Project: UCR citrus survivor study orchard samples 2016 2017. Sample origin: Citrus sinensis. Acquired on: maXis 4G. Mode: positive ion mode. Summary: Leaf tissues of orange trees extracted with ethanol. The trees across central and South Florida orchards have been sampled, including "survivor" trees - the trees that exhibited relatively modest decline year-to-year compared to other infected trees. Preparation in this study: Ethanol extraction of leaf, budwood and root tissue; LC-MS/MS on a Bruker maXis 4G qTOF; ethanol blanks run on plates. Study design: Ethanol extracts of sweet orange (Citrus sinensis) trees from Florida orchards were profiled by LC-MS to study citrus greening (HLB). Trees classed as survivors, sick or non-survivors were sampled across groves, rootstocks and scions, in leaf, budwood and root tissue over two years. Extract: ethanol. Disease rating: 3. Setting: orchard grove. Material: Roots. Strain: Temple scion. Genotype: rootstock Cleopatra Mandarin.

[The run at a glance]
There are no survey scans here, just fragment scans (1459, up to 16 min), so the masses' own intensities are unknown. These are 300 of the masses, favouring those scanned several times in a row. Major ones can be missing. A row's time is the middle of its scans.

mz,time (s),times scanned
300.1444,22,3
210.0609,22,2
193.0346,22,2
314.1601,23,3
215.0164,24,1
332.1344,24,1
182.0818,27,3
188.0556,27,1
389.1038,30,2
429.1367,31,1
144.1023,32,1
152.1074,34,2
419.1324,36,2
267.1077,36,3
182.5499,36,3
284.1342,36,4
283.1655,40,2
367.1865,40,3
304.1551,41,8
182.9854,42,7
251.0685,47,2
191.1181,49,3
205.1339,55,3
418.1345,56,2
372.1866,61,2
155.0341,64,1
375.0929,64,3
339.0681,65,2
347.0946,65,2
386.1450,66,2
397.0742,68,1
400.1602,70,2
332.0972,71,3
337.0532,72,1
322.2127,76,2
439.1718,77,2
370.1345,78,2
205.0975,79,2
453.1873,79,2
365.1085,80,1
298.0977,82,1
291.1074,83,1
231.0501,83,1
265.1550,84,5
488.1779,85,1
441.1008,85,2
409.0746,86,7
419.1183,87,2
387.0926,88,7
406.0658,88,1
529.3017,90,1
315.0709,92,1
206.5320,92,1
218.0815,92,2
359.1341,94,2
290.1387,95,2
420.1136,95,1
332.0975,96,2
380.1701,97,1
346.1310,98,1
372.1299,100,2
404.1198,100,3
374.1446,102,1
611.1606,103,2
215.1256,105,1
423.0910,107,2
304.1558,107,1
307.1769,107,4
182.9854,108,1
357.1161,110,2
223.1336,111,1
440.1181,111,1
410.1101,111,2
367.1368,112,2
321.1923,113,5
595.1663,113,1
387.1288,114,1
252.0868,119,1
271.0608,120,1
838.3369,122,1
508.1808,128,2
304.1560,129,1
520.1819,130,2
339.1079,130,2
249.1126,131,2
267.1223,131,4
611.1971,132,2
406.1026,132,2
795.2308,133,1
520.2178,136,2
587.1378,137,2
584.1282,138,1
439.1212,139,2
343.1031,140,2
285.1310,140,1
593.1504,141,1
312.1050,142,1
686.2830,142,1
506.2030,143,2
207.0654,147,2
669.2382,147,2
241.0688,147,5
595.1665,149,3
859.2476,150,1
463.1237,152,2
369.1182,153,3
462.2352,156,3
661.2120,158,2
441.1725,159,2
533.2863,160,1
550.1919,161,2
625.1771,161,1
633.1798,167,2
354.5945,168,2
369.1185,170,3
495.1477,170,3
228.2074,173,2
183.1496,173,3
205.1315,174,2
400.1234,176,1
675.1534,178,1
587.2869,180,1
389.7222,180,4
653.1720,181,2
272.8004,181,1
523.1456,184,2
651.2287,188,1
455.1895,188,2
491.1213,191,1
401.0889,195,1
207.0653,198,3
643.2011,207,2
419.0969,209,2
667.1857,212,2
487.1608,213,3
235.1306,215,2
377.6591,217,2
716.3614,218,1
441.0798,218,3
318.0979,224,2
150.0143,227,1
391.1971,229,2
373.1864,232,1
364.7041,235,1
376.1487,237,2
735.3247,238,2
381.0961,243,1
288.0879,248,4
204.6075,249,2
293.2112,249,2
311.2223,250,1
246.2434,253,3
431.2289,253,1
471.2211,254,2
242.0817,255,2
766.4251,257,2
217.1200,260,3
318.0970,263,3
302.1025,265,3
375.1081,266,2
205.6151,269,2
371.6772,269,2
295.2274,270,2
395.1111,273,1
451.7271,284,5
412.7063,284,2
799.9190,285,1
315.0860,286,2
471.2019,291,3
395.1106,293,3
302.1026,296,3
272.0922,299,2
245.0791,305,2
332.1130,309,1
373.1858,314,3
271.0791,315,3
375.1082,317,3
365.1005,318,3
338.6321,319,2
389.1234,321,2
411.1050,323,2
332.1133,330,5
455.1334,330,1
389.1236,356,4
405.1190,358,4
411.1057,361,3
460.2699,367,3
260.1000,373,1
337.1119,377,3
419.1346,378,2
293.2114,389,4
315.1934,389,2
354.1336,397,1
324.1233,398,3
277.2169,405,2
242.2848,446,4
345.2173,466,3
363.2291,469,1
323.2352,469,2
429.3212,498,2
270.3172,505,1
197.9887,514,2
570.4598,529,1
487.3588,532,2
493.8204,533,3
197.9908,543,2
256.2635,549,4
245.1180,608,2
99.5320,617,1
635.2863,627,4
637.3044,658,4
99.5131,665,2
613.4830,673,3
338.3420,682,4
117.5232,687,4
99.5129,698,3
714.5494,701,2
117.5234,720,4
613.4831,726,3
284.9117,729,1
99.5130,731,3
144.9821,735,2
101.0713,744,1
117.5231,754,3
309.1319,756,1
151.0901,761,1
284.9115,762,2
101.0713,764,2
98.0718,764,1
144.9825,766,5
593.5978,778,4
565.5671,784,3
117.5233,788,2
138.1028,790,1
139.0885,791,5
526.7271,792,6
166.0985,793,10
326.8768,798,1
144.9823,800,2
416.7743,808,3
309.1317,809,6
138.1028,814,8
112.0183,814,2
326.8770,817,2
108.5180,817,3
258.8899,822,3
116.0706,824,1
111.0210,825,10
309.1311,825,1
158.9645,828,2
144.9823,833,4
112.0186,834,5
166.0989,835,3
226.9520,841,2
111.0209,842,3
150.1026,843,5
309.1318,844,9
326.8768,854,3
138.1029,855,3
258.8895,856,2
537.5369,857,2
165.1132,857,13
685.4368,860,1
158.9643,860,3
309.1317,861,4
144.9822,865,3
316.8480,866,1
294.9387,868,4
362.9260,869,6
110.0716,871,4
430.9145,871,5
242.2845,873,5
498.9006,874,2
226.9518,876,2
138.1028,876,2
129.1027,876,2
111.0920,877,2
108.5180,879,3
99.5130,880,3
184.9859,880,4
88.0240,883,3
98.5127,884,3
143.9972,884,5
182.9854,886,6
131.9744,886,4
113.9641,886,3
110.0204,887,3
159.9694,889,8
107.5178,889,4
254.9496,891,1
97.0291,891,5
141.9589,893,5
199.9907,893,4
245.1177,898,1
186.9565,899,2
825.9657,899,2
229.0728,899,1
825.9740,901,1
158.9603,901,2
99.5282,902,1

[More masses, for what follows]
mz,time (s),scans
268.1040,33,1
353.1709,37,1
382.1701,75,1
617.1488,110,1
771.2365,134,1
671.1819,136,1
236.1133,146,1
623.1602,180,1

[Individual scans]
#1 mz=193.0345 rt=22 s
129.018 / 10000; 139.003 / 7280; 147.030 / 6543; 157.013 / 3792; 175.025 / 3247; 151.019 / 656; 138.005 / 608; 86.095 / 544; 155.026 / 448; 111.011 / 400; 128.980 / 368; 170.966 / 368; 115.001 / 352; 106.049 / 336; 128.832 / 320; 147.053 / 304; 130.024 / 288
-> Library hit: Citric acid; C6H8O7; [M+H]+; O=C(O)CC(O)(CC(=O)O)C(=O)O.
Peaks:
129.018 C5H5O4+ (loss of CH2O2 + H2O)
147.030 C5H7O5+ (loss of CH2O2)
157.013 C6H5O5+ (loss of 2 H2O)
175.025 C6H7O6+ (loss of H2O)

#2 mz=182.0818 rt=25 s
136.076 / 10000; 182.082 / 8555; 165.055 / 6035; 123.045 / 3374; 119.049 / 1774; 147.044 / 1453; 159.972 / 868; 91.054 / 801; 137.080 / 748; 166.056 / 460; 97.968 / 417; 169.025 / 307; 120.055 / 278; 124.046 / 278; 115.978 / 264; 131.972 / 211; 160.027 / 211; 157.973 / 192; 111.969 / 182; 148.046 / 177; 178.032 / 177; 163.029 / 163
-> [M+H]+ of Tyrosine (C9H11NO3); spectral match. NC(Cc1ccc(O)cc1)C(=O)O No standard was run, so an isomer is possible.
Peaks:
91.054 C7H7+ (loss of C2H5NO3)
119.049 C8H7O+ (loss of CH5NO2)
123.045 C7H7O2+ (loss of C2H5NO)
136.076 C8H10NO+ (loss of CH2O2)
147.044 C9H7O2+ (loss of H2O + NH3)
165.055 C9H9O3+ (loss of NH3)
182.082 C9H12NO3+ precursor

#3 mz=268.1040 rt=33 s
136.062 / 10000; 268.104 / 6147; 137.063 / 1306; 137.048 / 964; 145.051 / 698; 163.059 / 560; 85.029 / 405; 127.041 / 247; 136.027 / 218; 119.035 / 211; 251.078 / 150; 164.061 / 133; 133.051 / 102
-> [M+H]+ of C10H13N5O4: Adenosine, Nc1ncnc2c1ncn2C1OC(CO)C(O)C1O. (p = 0.91).
Peaks:
85.029 C4H5O2+
136.062 C5H6N5+ protonated adenine
268.104 C10H14N5O4+ precursor
Possible structures for C10H13N5O4 [M+H]+ (probability):
0.91 Adenosine, Nc1ncnc2c1ncn2C1OC(CO)C(O)C1O
0.09 something else

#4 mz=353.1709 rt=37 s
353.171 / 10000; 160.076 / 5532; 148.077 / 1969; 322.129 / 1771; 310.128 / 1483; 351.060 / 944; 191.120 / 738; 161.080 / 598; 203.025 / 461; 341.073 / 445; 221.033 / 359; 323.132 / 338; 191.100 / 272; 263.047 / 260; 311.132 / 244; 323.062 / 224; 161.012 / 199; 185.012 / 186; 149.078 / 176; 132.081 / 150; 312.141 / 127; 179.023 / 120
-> Tentatively CNCCc1c[nH]c2ccc(OC3OC(CO)C(O)C(O)C3O)cc12 or a related isomer (C17H24N2O6, [M+H]+). (p = 0.62).
Peaks:
148.077 C9H10NO+
160.076 C10H10NO+
191.120 C11H15N2O+
310.128 C15H20NO6+ (loss of C2H5N)
322.129 C16H20NO6+ (loss of CH5N)
353.171 C17H25N2O6+ precursor

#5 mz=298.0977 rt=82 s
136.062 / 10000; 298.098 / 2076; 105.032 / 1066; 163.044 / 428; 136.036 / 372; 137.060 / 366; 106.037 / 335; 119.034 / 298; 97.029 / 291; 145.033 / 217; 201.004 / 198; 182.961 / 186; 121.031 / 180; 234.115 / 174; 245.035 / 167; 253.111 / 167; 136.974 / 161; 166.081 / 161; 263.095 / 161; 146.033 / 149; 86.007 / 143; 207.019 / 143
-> Likely 5'-methylthioadenosine, CSCC1OC(n2cnc3c(N)ncnc32)C(O)C1O (C11H15N5O3S, [M+H]+). (p = 0.76).
Peaks:
136.062 C5H6N5+ protonated adenine
163.044 C6H11O3S+ (*C1OC(CSC)C(O)C1O)
298.098 C11H16N5O3S+ precursor
Possible structures for C11H15N5O3S [M+H]+ (probability):
0.76 5'-methylthioadenosine, CSCC1OC(n2cnc3c(N)ncnc32)C(O)C1O
0.24 something else

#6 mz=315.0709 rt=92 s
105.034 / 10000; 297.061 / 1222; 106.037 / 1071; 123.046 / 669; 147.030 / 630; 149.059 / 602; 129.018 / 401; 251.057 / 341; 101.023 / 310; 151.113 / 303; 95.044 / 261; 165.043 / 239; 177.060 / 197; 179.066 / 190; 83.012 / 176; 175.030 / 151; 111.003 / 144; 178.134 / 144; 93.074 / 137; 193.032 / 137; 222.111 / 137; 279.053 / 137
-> [M+H]+ of C13H14O9; best candidate, uncertain: 2-benzoyloxy-3,4,5-trihydroxyhexanedioic acid, O=C(OC(C(=O)O)C(O)C(O)C(O)C(=O)O)c1ccccc1. (p = 0.64).
Peaks:
105.034 C7H5O+
123.046 C7H7O2+
129.018 C5H5O4+
147.030 C5H7O5+
149.059 C9H9O2+
297.061 C13H13O8+ (loss of H2O)
Possible structures for C13H14O9 [M+H]+ (probability):
0.64 2-benzoyloxy-3,4,5-trihydroxyhexanedioic acid, O=C(OC(C(=O)O)C(O)C(O)C(O)C(=O)O)c1ccccc1
0.36 something else

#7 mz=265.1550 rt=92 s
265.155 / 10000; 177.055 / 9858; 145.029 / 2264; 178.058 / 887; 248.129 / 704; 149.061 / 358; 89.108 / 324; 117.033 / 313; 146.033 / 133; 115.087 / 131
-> C14H20N2O3, seen as [M+H]+. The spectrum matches Feruloylputrescine, COc1cc(C=CC(=O)NCCCCN)ccc1O (MSI level 2).
Peaks:
89.108 C4H13N2+ (*NCCCCN)
115.087 C5H11N2O+ (*C(=O)NCCCCN)
117.033 C8H5O+
145.029 C9H5O2+
149.061 C9H9O2+ (*C=Cc1ccc(O)c(OC)c1)
177.055 C10H9O3+ feruloyl acylium
248.129 C14H18NO3+ (loss of NH3)
265.155 C14H21N2O3+ precursor

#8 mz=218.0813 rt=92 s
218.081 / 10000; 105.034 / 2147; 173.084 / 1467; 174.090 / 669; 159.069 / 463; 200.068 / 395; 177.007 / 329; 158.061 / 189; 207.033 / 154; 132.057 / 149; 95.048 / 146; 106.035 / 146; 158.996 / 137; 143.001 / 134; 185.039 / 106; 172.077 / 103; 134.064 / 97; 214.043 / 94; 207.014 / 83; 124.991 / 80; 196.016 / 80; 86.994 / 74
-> [M+H]+ of C12H11NO3; best candidate, uncertain: 2-(1-methyl-4-oxoquinolin-2-yl)acetic acid, Cn1c(CC(=O)O)cc(=O)c2ccccc21. (p = 0.57).
Peaks:
95.048 C6H7O+
105.034 C7H5O+
158.061 C10H8NO+ (loss of C2H4O2)
172.077 C11H10NO+ (loss of CH2O2)
218.081 C12H12NO3+ precursor
Possible structures for C12H11NO3 [M+H]+ (probability):
0.57 2-(1-methyl-4-oxoquinolin-2-yl)acetic acid, Cn1c(CC(=O)O)cc(=O)c2ccccc21
0.06 2-(1-methyl-2-oxoquinolin-4-yl)acetic acid, Cn1c(=O)cc(CC(=O)O)c2ccccc21
0.37 something else

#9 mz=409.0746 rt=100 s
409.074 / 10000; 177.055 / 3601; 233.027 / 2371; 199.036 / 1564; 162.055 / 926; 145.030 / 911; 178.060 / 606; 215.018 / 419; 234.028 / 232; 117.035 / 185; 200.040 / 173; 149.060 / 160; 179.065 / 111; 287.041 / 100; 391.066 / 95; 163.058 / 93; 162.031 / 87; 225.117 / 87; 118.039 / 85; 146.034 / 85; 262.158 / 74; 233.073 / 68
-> Likely O-Feruloylgalactaric acid, COc1cc(C=CC(=O)OC(C(=O)O)C(O)C(O)C(O)C(=O)O)ccc1O (C16H18O11, [M+Na]+). (p = 0.85). Likely class: Organooxygen compounds.
Peaks:
117.035 C8H5O+
145.030 C9H5O2+
149.060 C9H9O2+ (*C=Cc1ccc(O)c(OC)c1)
177.055 C10H9O3+ feruloyl acylium
199.036 C10H8NaO3+
233.027 C6H10NaO8+
409.074 C16H18NaO11+ precursor
Possible structures for C16H18O11 [M+Na]+ (probability):
0.85 O-Feruloylgalactaric acid, COc1cc(C=CC(=O)OC(C(=O)O)C(O)C(O)C(O)C(=O)O)ccc1O
0.15 something else

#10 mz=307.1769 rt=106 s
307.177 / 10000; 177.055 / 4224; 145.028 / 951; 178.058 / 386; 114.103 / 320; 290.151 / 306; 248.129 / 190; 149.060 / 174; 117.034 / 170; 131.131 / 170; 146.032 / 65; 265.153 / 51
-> Feruloyl agmatine, C15H22N4O3, [M+H]+, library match (level 2). SMILES COc1cc(C=CC(=O)NCCCCN=C(N)N)ccc1O.
Peaks:
114.103 C5H12N3+ (*CCCCN=C(N)N)
117.034 C8H5O+
145.028 C9H5O2+
149.060 C9H9O2+ (*C=Cc1ccc(O)c(OC)c1)
177.055 C10H9O3+ feruloyl acylium
248.129 C14H18NO3+ (*CCCCNC(=O)C=Cc1ccc(O)c(OC)c1)
290.151 C15H20N3O3+ (loss of NH3)
307.177 C15H23N4O3+ precursor

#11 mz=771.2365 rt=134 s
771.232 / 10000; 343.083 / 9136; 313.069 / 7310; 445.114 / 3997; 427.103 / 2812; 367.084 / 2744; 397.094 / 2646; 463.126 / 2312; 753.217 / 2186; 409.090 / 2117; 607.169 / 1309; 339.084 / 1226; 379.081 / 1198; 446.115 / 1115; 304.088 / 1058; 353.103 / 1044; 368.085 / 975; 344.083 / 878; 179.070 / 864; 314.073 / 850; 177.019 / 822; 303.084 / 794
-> Tentatively 7-O-[alpha-rhamnosyl-(1->2)-glucosyl]isoscoparin, COc1cc(-c2cc(=O)c3c(O)c(C4OC(CO)C(O)C(O)C4O)c(OC4OC(CO)C(O)C(O)C4OC4OC(C)C(O)C(O)C4O)cc3o2)ccc1O or a related isomer (C34H42O20, [M+H]+). (p = 0.52).
Peaks:
177.019 C9H5O4+
179.070 C10H11O3+
313.069 C17H13O6+
339.084 C19H15O6+
343.083 C18H15O7+
353.103 C20H17O6+
367.084 C20H15O7+
379.081 C21H15O7+
397.094 C21H17O8+
427.103 C22H19O9+
445.114 C22H21O10+
463.126 C22H23O11+
771.232 C34H43O20+ precursor

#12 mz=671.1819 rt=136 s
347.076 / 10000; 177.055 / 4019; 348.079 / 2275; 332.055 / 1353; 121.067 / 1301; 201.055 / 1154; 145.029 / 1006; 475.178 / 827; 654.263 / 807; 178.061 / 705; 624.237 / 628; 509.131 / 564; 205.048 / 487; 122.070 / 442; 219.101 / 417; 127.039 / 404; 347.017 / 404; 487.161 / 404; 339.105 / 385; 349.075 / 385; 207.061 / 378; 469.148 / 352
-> Tentatively COc1cc(-c2oc3cc(OC4OC(CO)C(O)C(O)C4O)c(OC)c(O)c3c(=O)c2OC2OC(CO)C(O)C(O)C2O)ccc1O or a related isomer (C29H34O18, [M+H]+). (p = 0.51). Likely class: Flavonoids.
Peaks:
127.039 C6H7O3+
145.029 C9H5O2+
177.055 C10H9O3+
201.055 C12H9O3+
205.048 C11H9O4+
219.101 C13H15O3+
347.076 C17H15O8+
487.161 C25H27O10+
509.131 C23H25O13+

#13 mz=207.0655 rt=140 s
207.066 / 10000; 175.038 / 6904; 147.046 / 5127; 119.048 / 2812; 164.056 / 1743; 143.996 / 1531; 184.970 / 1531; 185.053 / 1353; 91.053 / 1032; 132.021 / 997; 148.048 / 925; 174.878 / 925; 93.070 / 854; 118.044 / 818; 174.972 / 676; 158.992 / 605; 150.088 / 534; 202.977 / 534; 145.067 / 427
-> Likely Sinapic acid, COc1cc(C=CC(=O)O)cc(OC)c1O (C11H12O5, [M+H-H2O]+). (p = 0.78). Likely class: Cinnamic acids and derivatives. A better scan would help confirm this.
Peaks:
93.070 C7H9+
119.048 C8H7O+ (loss of C3H4O3)
147.046 C9H7O2+ coumaroyl acylium
175.038 C10H7O3+ (loss of CH4O)
207.066 C11H11O4+ precursor
Possible structures for C11H12O5 [M+H-H2O]+ (probability):
0.78 Sinapic acid, COc1cc(C=CC(=O)O)cc(OC)c1O
0.22 something else

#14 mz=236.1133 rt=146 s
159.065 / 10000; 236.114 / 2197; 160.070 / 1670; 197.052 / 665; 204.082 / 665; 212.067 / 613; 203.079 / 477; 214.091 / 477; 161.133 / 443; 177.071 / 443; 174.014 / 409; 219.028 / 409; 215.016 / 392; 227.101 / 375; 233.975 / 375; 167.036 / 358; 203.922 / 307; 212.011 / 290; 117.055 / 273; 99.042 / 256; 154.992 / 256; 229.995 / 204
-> Likely triacetin, CC(=O)OCC(COC(C)=O)OC(C)=O (C9H14O6, [M+NH4]+). A better scan would help confirm this. (p = 0.84).
Peaks:
159.065 C7H11O4+ (loss of C2H7NO2)
236.114 C9H18NO6+ precursor
Possible structures for C9H14O6 [M+NH4]+ (probability):
0.84 triacetin, CC(=O)OCC(COC(C)=O)OC(C)=O
0.16 something else

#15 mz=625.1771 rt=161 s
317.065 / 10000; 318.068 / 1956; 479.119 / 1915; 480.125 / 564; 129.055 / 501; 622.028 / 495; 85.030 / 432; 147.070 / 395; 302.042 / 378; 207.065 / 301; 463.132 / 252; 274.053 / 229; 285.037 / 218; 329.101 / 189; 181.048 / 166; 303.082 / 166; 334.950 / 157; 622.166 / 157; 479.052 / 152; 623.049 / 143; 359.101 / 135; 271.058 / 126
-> [M+H]+, C28H32O16, COc1cc(-c2oc3cc(O)cc(O)c3c(=O)c2OC2OC(COC3OC(C)C(O)C(O)C3O)C(O)C(O)C2O)ccc1O, isorhamnetin-3-O-rutinoside [level 2] Ambiguous: Isorhamnetin 3-O-neohesperidoside (COc1cc(-c2oc3cc(O)cc(O)c3c(=O)c2OC2OC(CO)C(O)C(O)C2OC2OC(C)C(O)C(O)C2O)ccc1O) fits too.
Peaks:
85.030 C4H5O2+
129.055 C6H9O3+
317.065 C16H13O7+
479.119 C22H23O12+

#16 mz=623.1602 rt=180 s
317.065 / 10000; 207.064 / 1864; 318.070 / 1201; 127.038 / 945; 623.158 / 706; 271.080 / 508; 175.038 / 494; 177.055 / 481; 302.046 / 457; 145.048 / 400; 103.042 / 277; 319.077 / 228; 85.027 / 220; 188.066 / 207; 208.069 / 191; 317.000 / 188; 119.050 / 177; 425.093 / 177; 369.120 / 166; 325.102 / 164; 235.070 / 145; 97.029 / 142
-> Tentatively COc1cc(-c2oc3cc(O)cc(O)c3c(=O)c2OC2OC(COC(=O)CC(C)(O)CC(=O)O)C(O)C(O)C2O)ccc1O or a related isomer (C28H30O16, [M+H]+). (p = 0.55).
Peaks:
127.038 C6H7O3+
175.038 C10H7O3+
177.055 C10H9O3+
207.064 C11H11O4+
271.080 C12H15O7+
317.065 C16H13O7+
623.158 C28H31O16+ precursor

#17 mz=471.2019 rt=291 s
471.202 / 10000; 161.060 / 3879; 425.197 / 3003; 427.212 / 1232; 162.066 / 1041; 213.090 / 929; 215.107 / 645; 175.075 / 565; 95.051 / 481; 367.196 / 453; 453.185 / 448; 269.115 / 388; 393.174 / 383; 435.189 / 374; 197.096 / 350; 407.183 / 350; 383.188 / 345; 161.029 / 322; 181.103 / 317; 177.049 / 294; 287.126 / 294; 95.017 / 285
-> [M+H]+ of C26H30O8: Limonin, CC1(C)OC2CC(=O)OCC23C1CC(=O)C1(C)C3CCC2(C)C(c3ccoc3)OC(=O)C3OC321, or an isomer much like it. (p = 0.93).
Peaks:
161.060 C10H9O2+
175.075 C11H11O2+
197.096 C14H13O+
213.090 C14H13O2+
215.107 C14H15O2+
383.188 C23H27O5+ (loss of C3H4O3)
407.183 C25H27O5+ (loss of CH2O2 + H2O)
425.197 C25H29O6+ (loss of CH2O2)
427.212 C25H31O6+ (loss of CO2)
471.202 C26H31O8+ precursor
Possible structures for C26H30O8 [M+H]+ (probability):
0.48 Limonin, CC1(C)OC2CC(=O)OCC23C1CC(=O)C1(C)C3CCC2(C)C(c3ccoc3)OC(=O)C3OC321
0.52 something else

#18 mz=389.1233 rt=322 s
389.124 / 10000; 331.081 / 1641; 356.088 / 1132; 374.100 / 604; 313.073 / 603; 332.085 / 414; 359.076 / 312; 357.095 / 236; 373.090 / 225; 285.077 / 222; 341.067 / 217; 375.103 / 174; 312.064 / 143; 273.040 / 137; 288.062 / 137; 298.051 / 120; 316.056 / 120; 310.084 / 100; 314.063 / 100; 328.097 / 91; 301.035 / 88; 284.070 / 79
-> C20H20O8, [M+H]+: Artemetin or an isomer (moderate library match). COc1ccc(-c2oc3cc(OC)c(OC)c(O)c3c(=O)c2OC)cc1OC.
Peaks:
273.040 C14H9O6+
285.077 C16H13O5+
301.035 C15H9O7+ (loss of C5H12O)
313.073 C17H13O6+ (loss of C3H8O2)
331.081 C17H15O7+ (loss of C3H6O)
341.067 C18H13O7+
359.076 C18H15O8+ (loss of C2H6)
373.090 C19H17O8+ (loss of CH4)
389.124 C20H21O8+ precursor

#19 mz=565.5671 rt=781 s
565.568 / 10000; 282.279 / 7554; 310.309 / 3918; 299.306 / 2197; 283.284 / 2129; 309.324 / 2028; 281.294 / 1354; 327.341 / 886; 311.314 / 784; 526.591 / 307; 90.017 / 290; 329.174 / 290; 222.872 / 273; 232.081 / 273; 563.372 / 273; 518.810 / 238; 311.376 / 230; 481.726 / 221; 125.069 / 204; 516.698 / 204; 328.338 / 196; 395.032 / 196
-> [M+H]+ of C36H72N2O2; probably N-[2-(hexadecanoylamino)ethyl]octadecanamide, CCCCCCCCCCCCCCCCCC(=O)NCCNC(=O)CCCCCCCCCCCCCCC or a near isomer. A better scan would help confirm this. (p = 0.74).
Peaks:
281.294 C18H37N2+
282.279 C18H36NO+
299.306 C18H39N2O+
310.309 C20H40NO+
565.568 C36H73N2O2+ precursor

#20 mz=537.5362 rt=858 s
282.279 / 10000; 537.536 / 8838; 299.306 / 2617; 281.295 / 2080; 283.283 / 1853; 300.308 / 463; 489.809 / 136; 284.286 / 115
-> Tentatively N-[2-(hexadecanoylamino)ethyl]hexadecanamide, CCCCCCCCCCCCCCCC(=O)NCCNC(=O)CCCCCCCCCCCCCCC or a related isomer (C34H68N2O2, [M+H]+). (p = 0.68).
Peaks:
281.295 C18H37N2+
282.279 C18H36NO+
299.306 C18H39N2O+
537.536 C34H69N2O2+ precursor

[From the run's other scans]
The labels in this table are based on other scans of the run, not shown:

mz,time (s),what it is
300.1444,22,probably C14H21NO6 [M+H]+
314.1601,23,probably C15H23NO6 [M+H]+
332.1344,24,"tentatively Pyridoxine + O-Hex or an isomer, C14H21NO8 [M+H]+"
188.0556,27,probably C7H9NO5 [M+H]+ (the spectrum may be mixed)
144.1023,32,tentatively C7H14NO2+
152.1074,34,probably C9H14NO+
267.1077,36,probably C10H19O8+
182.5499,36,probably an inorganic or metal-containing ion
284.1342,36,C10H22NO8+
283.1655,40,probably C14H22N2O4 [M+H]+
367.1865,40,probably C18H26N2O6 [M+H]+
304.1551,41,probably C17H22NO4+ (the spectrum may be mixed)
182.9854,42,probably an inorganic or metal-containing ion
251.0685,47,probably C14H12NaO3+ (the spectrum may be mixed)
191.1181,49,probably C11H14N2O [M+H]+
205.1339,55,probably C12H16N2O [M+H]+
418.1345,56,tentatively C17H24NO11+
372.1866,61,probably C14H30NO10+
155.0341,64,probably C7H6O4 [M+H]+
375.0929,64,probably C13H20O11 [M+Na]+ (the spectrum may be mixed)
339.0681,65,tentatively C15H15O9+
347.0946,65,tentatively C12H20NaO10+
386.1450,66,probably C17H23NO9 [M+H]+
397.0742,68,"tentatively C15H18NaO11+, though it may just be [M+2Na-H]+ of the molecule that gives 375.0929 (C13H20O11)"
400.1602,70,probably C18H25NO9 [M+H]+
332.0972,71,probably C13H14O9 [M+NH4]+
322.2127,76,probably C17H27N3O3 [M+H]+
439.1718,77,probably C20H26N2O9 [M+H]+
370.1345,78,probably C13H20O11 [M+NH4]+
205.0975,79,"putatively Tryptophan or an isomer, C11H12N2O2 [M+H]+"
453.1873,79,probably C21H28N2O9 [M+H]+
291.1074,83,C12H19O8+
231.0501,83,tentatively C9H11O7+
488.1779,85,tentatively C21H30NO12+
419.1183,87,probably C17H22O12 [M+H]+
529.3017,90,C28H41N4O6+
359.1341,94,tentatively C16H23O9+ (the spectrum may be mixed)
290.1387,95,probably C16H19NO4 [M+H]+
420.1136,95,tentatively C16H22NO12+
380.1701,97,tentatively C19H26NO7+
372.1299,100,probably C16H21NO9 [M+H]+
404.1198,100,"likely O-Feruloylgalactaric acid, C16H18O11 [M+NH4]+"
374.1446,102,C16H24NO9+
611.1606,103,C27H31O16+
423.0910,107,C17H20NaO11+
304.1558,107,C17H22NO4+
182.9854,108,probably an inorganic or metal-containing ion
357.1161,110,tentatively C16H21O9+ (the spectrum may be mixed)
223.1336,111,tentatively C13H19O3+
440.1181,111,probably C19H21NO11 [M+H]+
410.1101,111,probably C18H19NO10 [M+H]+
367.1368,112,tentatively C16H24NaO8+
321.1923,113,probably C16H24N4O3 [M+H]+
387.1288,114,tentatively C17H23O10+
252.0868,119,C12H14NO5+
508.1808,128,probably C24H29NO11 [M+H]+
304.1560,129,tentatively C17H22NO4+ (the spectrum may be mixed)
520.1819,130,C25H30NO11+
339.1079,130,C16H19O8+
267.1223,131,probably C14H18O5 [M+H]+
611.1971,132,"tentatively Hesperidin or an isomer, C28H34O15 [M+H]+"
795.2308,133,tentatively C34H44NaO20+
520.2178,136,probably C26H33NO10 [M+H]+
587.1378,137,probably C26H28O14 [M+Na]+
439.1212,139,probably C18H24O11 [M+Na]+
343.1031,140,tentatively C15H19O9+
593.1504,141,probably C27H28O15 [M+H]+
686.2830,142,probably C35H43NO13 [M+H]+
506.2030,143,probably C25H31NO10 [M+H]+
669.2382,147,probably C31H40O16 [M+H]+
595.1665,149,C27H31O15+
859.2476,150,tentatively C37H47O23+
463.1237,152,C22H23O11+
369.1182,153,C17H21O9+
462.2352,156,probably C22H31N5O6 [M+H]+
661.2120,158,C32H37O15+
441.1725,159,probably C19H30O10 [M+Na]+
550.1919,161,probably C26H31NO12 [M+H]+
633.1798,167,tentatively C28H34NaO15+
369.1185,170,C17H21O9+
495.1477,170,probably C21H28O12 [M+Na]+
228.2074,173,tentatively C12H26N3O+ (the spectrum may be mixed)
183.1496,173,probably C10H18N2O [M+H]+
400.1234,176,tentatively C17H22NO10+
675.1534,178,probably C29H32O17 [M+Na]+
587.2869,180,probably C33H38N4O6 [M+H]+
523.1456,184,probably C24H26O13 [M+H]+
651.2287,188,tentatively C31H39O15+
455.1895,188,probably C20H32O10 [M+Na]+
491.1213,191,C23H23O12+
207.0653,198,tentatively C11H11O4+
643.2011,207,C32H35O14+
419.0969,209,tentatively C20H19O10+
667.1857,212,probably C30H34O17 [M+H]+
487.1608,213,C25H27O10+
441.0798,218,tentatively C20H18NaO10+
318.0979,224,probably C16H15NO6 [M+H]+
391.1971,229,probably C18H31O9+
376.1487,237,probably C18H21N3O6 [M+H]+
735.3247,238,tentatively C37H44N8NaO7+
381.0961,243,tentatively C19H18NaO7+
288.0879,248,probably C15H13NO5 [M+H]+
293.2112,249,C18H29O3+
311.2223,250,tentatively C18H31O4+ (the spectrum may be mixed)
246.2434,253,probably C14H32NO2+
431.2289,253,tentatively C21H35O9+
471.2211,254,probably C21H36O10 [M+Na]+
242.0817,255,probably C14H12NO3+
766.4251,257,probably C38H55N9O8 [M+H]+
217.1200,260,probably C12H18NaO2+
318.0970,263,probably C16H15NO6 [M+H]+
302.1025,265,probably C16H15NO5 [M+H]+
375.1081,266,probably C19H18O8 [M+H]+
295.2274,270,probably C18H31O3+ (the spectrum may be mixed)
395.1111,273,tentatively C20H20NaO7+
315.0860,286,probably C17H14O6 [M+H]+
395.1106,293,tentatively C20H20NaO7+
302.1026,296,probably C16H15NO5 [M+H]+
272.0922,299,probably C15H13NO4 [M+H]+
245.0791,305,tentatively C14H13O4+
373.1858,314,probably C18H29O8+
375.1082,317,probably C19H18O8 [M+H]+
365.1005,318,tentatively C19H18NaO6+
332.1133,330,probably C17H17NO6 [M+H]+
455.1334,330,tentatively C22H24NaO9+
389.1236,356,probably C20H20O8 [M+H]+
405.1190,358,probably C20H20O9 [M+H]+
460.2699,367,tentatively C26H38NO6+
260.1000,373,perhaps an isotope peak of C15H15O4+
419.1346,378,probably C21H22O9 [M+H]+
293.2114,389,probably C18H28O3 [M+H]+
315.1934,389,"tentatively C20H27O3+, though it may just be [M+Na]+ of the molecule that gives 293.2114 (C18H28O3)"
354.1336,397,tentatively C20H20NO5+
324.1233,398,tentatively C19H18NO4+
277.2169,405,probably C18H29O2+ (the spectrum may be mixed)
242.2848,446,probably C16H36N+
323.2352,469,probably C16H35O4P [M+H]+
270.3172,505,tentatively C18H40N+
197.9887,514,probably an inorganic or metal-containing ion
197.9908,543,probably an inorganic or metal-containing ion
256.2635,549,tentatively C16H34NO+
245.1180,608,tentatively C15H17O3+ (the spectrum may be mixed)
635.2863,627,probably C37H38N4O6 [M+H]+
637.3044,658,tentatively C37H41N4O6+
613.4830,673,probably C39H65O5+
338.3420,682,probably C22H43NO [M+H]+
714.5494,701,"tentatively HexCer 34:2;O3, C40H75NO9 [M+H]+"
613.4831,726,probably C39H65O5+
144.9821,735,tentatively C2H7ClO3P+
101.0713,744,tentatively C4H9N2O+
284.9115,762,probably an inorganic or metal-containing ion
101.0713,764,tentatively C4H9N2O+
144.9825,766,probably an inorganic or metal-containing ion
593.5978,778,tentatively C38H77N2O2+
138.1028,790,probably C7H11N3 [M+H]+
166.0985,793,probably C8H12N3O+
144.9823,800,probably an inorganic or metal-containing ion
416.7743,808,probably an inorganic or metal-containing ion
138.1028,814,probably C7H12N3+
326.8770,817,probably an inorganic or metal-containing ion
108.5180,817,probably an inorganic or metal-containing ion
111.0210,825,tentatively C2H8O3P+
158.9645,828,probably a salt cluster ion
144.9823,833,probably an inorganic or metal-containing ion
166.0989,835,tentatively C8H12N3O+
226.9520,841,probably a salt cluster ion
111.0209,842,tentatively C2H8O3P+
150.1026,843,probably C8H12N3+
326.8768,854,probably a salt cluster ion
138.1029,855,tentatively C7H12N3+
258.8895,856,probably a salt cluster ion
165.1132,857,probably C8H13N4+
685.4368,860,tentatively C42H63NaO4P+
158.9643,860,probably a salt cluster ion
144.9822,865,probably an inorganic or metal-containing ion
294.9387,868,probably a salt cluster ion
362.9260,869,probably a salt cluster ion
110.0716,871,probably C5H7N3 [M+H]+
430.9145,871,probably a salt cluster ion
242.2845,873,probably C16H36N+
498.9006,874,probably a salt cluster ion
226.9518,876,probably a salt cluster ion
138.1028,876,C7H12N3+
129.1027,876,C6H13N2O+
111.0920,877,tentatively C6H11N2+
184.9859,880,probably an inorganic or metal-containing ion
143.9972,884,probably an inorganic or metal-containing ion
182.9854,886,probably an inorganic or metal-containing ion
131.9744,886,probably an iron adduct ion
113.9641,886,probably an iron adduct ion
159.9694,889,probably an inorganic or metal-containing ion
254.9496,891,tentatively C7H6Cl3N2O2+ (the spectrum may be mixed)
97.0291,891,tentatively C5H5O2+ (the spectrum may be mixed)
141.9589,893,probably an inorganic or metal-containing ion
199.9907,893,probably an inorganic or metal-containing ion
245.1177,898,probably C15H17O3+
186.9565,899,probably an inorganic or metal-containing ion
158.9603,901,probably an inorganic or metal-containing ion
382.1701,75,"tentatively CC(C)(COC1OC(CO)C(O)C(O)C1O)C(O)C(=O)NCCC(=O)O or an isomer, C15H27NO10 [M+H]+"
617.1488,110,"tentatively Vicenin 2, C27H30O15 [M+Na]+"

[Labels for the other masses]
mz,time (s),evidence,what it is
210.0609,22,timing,probably [M+NH4]+ of the molecule that gives 193.0346 (putatively Citric acid)
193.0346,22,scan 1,"putatively Citric acid, C6H8O7 [M+H]+"
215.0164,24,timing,probably [M+Na]+ of the molecule that gives 193.0346 (putatively Citric acid)
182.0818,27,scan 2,"putatively Tyrosine, C9H11NO3 [M+H]+"
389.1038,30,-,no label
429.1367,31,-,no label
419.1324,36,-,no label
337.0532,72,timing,probably [M+Na]+ of the molecule that gives 332.0972 (C13H14O9)
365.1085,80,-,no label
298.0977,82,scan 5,"likely 5'-methylthioadenosine, C11H15N5O3S [M+H]+"
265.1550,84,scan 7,"putatively Feruloylputrescine, C14H20N2O3 [M+H]+"
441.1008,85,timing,probably [M+Na]+ of the molecule that gives 419.1183 (C17H22O12)
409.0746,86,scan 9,"likely O-Feruloylgalactaric acid, C16H18O11 [M+Na]+"
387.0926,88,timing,probably [M+H]+ of the molecule that gives 409.0746 (likely O-Feruloylgalactaric acid)
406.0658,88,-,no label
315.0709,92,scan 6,"tentatively 2-benzoyloxy-3,4,5-trihydroxyhexanedioic acid, C13H14O9 [M+H]+"
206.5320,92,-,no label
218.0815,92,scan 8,"tentatively 2-(1-methyl-4-oxoquinolin-2-yl)acetic acid, C12H11NO3 [M+H]+"
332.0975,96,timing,probably [M+NH4]+ of the molecule that gives 315.0709 (C13H14O9)
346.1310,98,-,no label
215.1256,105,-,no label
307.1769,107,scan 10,"putatively Feruloyl agmatine, C15H22N4O3 [M+H]+"
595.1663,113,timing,probably [M+H]+ of the molecule that gives 617.1488 (tentatively Vicenin 2)
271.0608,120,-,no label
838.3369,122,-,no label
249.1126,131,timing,probably [M+H-H2O]+ of the molecule that gives 267.1223 (C14H18O5)
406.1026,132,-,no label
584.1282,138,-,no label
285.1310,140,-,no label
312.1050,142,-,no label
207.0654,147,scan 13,"likely Sinapic acid, C11H12O5 [M+H-H2O]+"
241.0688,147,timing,probably [M+Na]+ of the molecule that gives 236.1133 (likely triacetin)
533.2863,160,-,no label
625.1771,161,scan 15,"putatively isorhamnetin-3-O-rutinoside or an isomer, C28H32O16 [M+H]+"
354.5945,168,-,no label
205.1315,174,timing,probably [M+Na]+ of the molecule that gives 183.1496 (C10H18N2O)
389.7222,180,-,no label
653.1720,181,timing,probably [M+H]+ of the molecule that gives 675.1534 (C29H32O17)
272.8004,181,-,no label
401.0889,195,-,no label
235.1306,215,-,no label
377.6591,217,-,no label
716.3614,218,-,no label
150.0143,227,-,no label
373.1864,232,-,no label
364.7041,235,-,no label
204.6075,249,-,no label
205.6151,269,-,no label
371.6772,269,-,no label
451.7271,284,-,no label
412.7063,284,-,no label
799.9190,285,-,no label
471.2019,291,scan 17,"Limonin or an isomer, C26H30O8 [M+H]+"
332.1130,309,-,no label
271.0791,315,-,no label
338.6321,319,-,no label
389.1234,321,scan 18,"tentatively Artemetin or an isomer, C20H20O8 [M+H]+"
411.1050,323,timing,probably [M+Na]+ of the molecule that gives 389.1234 (tentatively Artemetin or an isomer)
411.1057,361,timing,probably [M+Na]+ of the molecule that gives 389.1236 (C20H20O8)
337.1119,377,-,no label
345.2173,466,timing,probably [M+Na]+ of the molecule that gives 323.2352 (C16H35O4P)
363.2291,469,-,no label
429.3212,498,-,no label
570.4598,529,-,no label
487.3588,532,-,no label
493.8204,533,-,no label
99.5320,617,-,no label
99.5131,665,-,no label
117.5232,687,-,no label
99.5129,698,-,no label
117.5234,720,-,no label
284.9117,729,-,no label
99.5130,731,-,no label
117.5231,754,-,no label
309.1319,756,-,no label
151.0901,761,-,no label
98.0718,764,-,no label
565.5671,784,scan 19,"likely N-[2-(hexadecanoylamino)ethyl]octadecanamide or an isomer, C36H72N2O2 [M+H]+, usually a lab contaminant"
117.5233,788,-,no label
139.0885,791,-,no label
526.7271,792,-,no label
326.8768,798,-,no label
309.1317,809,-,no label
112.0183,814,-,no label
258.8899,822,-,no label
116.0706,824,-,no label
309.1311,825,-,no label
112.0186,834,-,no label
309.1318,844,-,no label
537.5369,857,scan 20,"tentatively N-[2-(hexadecanoylamino)ethyl]hexadecanamide or an isomer, C34H68N2O2 [M+H]+, usually a lab contaminant"
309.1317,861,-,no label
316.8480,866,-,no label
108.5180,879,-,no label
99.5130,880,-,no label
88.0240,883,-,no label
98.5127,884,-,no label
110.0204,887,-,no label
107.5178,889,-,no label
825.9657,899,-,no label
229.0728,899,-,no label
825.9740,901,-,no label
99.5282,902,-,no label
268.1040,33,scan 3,"Adenosine, C10H13N5O4 [M+H]+"
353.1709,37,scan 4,"tentatively CNCCc1c[nH]c2ccc(OC3OC(CO)C(O)C(O)C3O)cc12 or an isomer, C17H24N2O6 [M+H]+"
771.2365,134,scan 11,"tentatively 7-O-[alpha-rhamnosyl-(1->2)-glucosyl]isoscoparin or an isomer, C34H42O20 [M+H]+"
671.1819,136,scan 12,"tentatively COc1cc(-c2oc3cc(OC4OC(CO)C(O)C(O)C4O)c(OC)c(O)c3c(=O)c2OC2OC(CO)C(O)C(O)C2O)ccc1O or an isomer, C29H34O18 [M+H]+"
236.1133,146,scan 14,"likely triacetin, C9H14O6 [M+NH4]+"
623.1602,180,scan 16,"tentatively COc1cc(-c2oc3cc(O)cc(O)c3c(=O)c2OC2OC(COC(=O)CC(C)(O)CC(=O)O)C(O)C(O)C2O)ccc1O or an isomer, C28H30O16 [M+H]+"

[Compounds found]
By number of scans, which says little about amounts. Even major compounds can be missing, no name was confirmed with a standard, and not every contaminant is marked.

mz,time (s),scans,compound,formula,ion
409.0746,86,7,likely O-Feruloylgalactaric acid,C16H18O11,[M+Na]+
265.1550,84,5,putatively Feruloylputrescine,C14H20N2O3,[M+H]+
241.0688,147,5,likely triacetin,C9H14O6,probably [M+Na]+
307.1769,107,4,putatively Feruloyl agmatine,C15H22N4O3,[M+H]+
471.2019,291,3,Limonin or an isomer,C26H30O8,[M+H]+
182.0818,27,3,putatively Tyrosine,C9H11NO3,[M+H]+
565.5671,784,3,"likely N-[2-(hexadecanoylamino)ethyl]octadecanamide or an isomer, usually a lab contaminant",C36H72N2O2,[M+H]+
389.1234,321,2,tentatively Artemetin or an isomer,C20H20O8,[M+H]+
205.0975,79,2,putatively Tryptophan or an isomer,C11H12N2O2,[M+H]+
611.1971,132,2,tentatively Hesperidin or an isomer,C28H34O15,[M+H]+
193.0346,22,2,putatively Citric acid,C6H8O7,[M+H]+
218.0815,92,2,tentatively 2-(1-methyl-4-oxoquinolin-2-yl)acetic acid,C12H11NO3,[M+H]+
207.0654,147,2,likely Sinapic acid,C11H12O5,[M+H-H2O]+
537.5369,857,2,"tentatively N-[2-(hexadecanoylamino)ethyl]hexadecanamide or an isomer, usually a lab contaminant",C34H68N2O2,[M+H]+
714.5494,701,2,tentatively HexCer 34:2;O3,C40H75NO9,[M+H]+
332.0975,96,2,"tentatively 2-benzoyloxy-3,4,5-trihydroxyhexanedioic acid",C13H14O9,probably [M+NH4]+
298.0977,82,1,likely 5'-methylthioadenosine,C11H15N5O3S,[M+H]+
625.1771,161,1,putatively isorhamnetin-3-O-rutinoside or an isomer,C28H32O16,[M+H]+
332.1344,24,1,tentatively Pyridoxine + O-Hex or an isomer,C14H21NO8,[M+H]+
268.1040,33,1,Adenosine,C10H13N5O4,[M+H]+
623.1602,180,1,tentatively COc1cc(-c2oc3cc(O)cc(O)c3c(=O)c2OC2OC(COC(=O)CC(C)(O)CC(=O)O)C(O)C(O)C2O)ccc1O or an isomer,C28H30O16,[M+H]+
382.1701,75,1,tentatively CC(C)(COC1OC(CO)C(O)C(O)C1O)C(O)C(=O)NCCC(=O)O or an isomer,C15H27NO10,[M+H]+
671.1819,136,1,tentatively COc1cc(-c2oc3cc(OC4OC(CO)C(O)C(O)C4O)c(OC)c(O)c3c(=O)c2OC2OC(CO)C(O)C(O)C2O)ccc1O or an isomer,C29H34O18,[M+H]+
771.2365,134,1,tentatively 7-O-[alpha-rhamnosyl-(1->2)-glucosyl]isoscoparin or an isomer,C34H42O20,[M+H]+
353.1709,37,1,tentatively CNCCc1c[nH]c2ccc(OC3OC(CO)C(O)C(O)C3O)cc12 or an isomer,C17H24N2O6,[M+H]+
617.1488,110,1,tentatively Vicenin 2,C27H30O15,[M+Na]+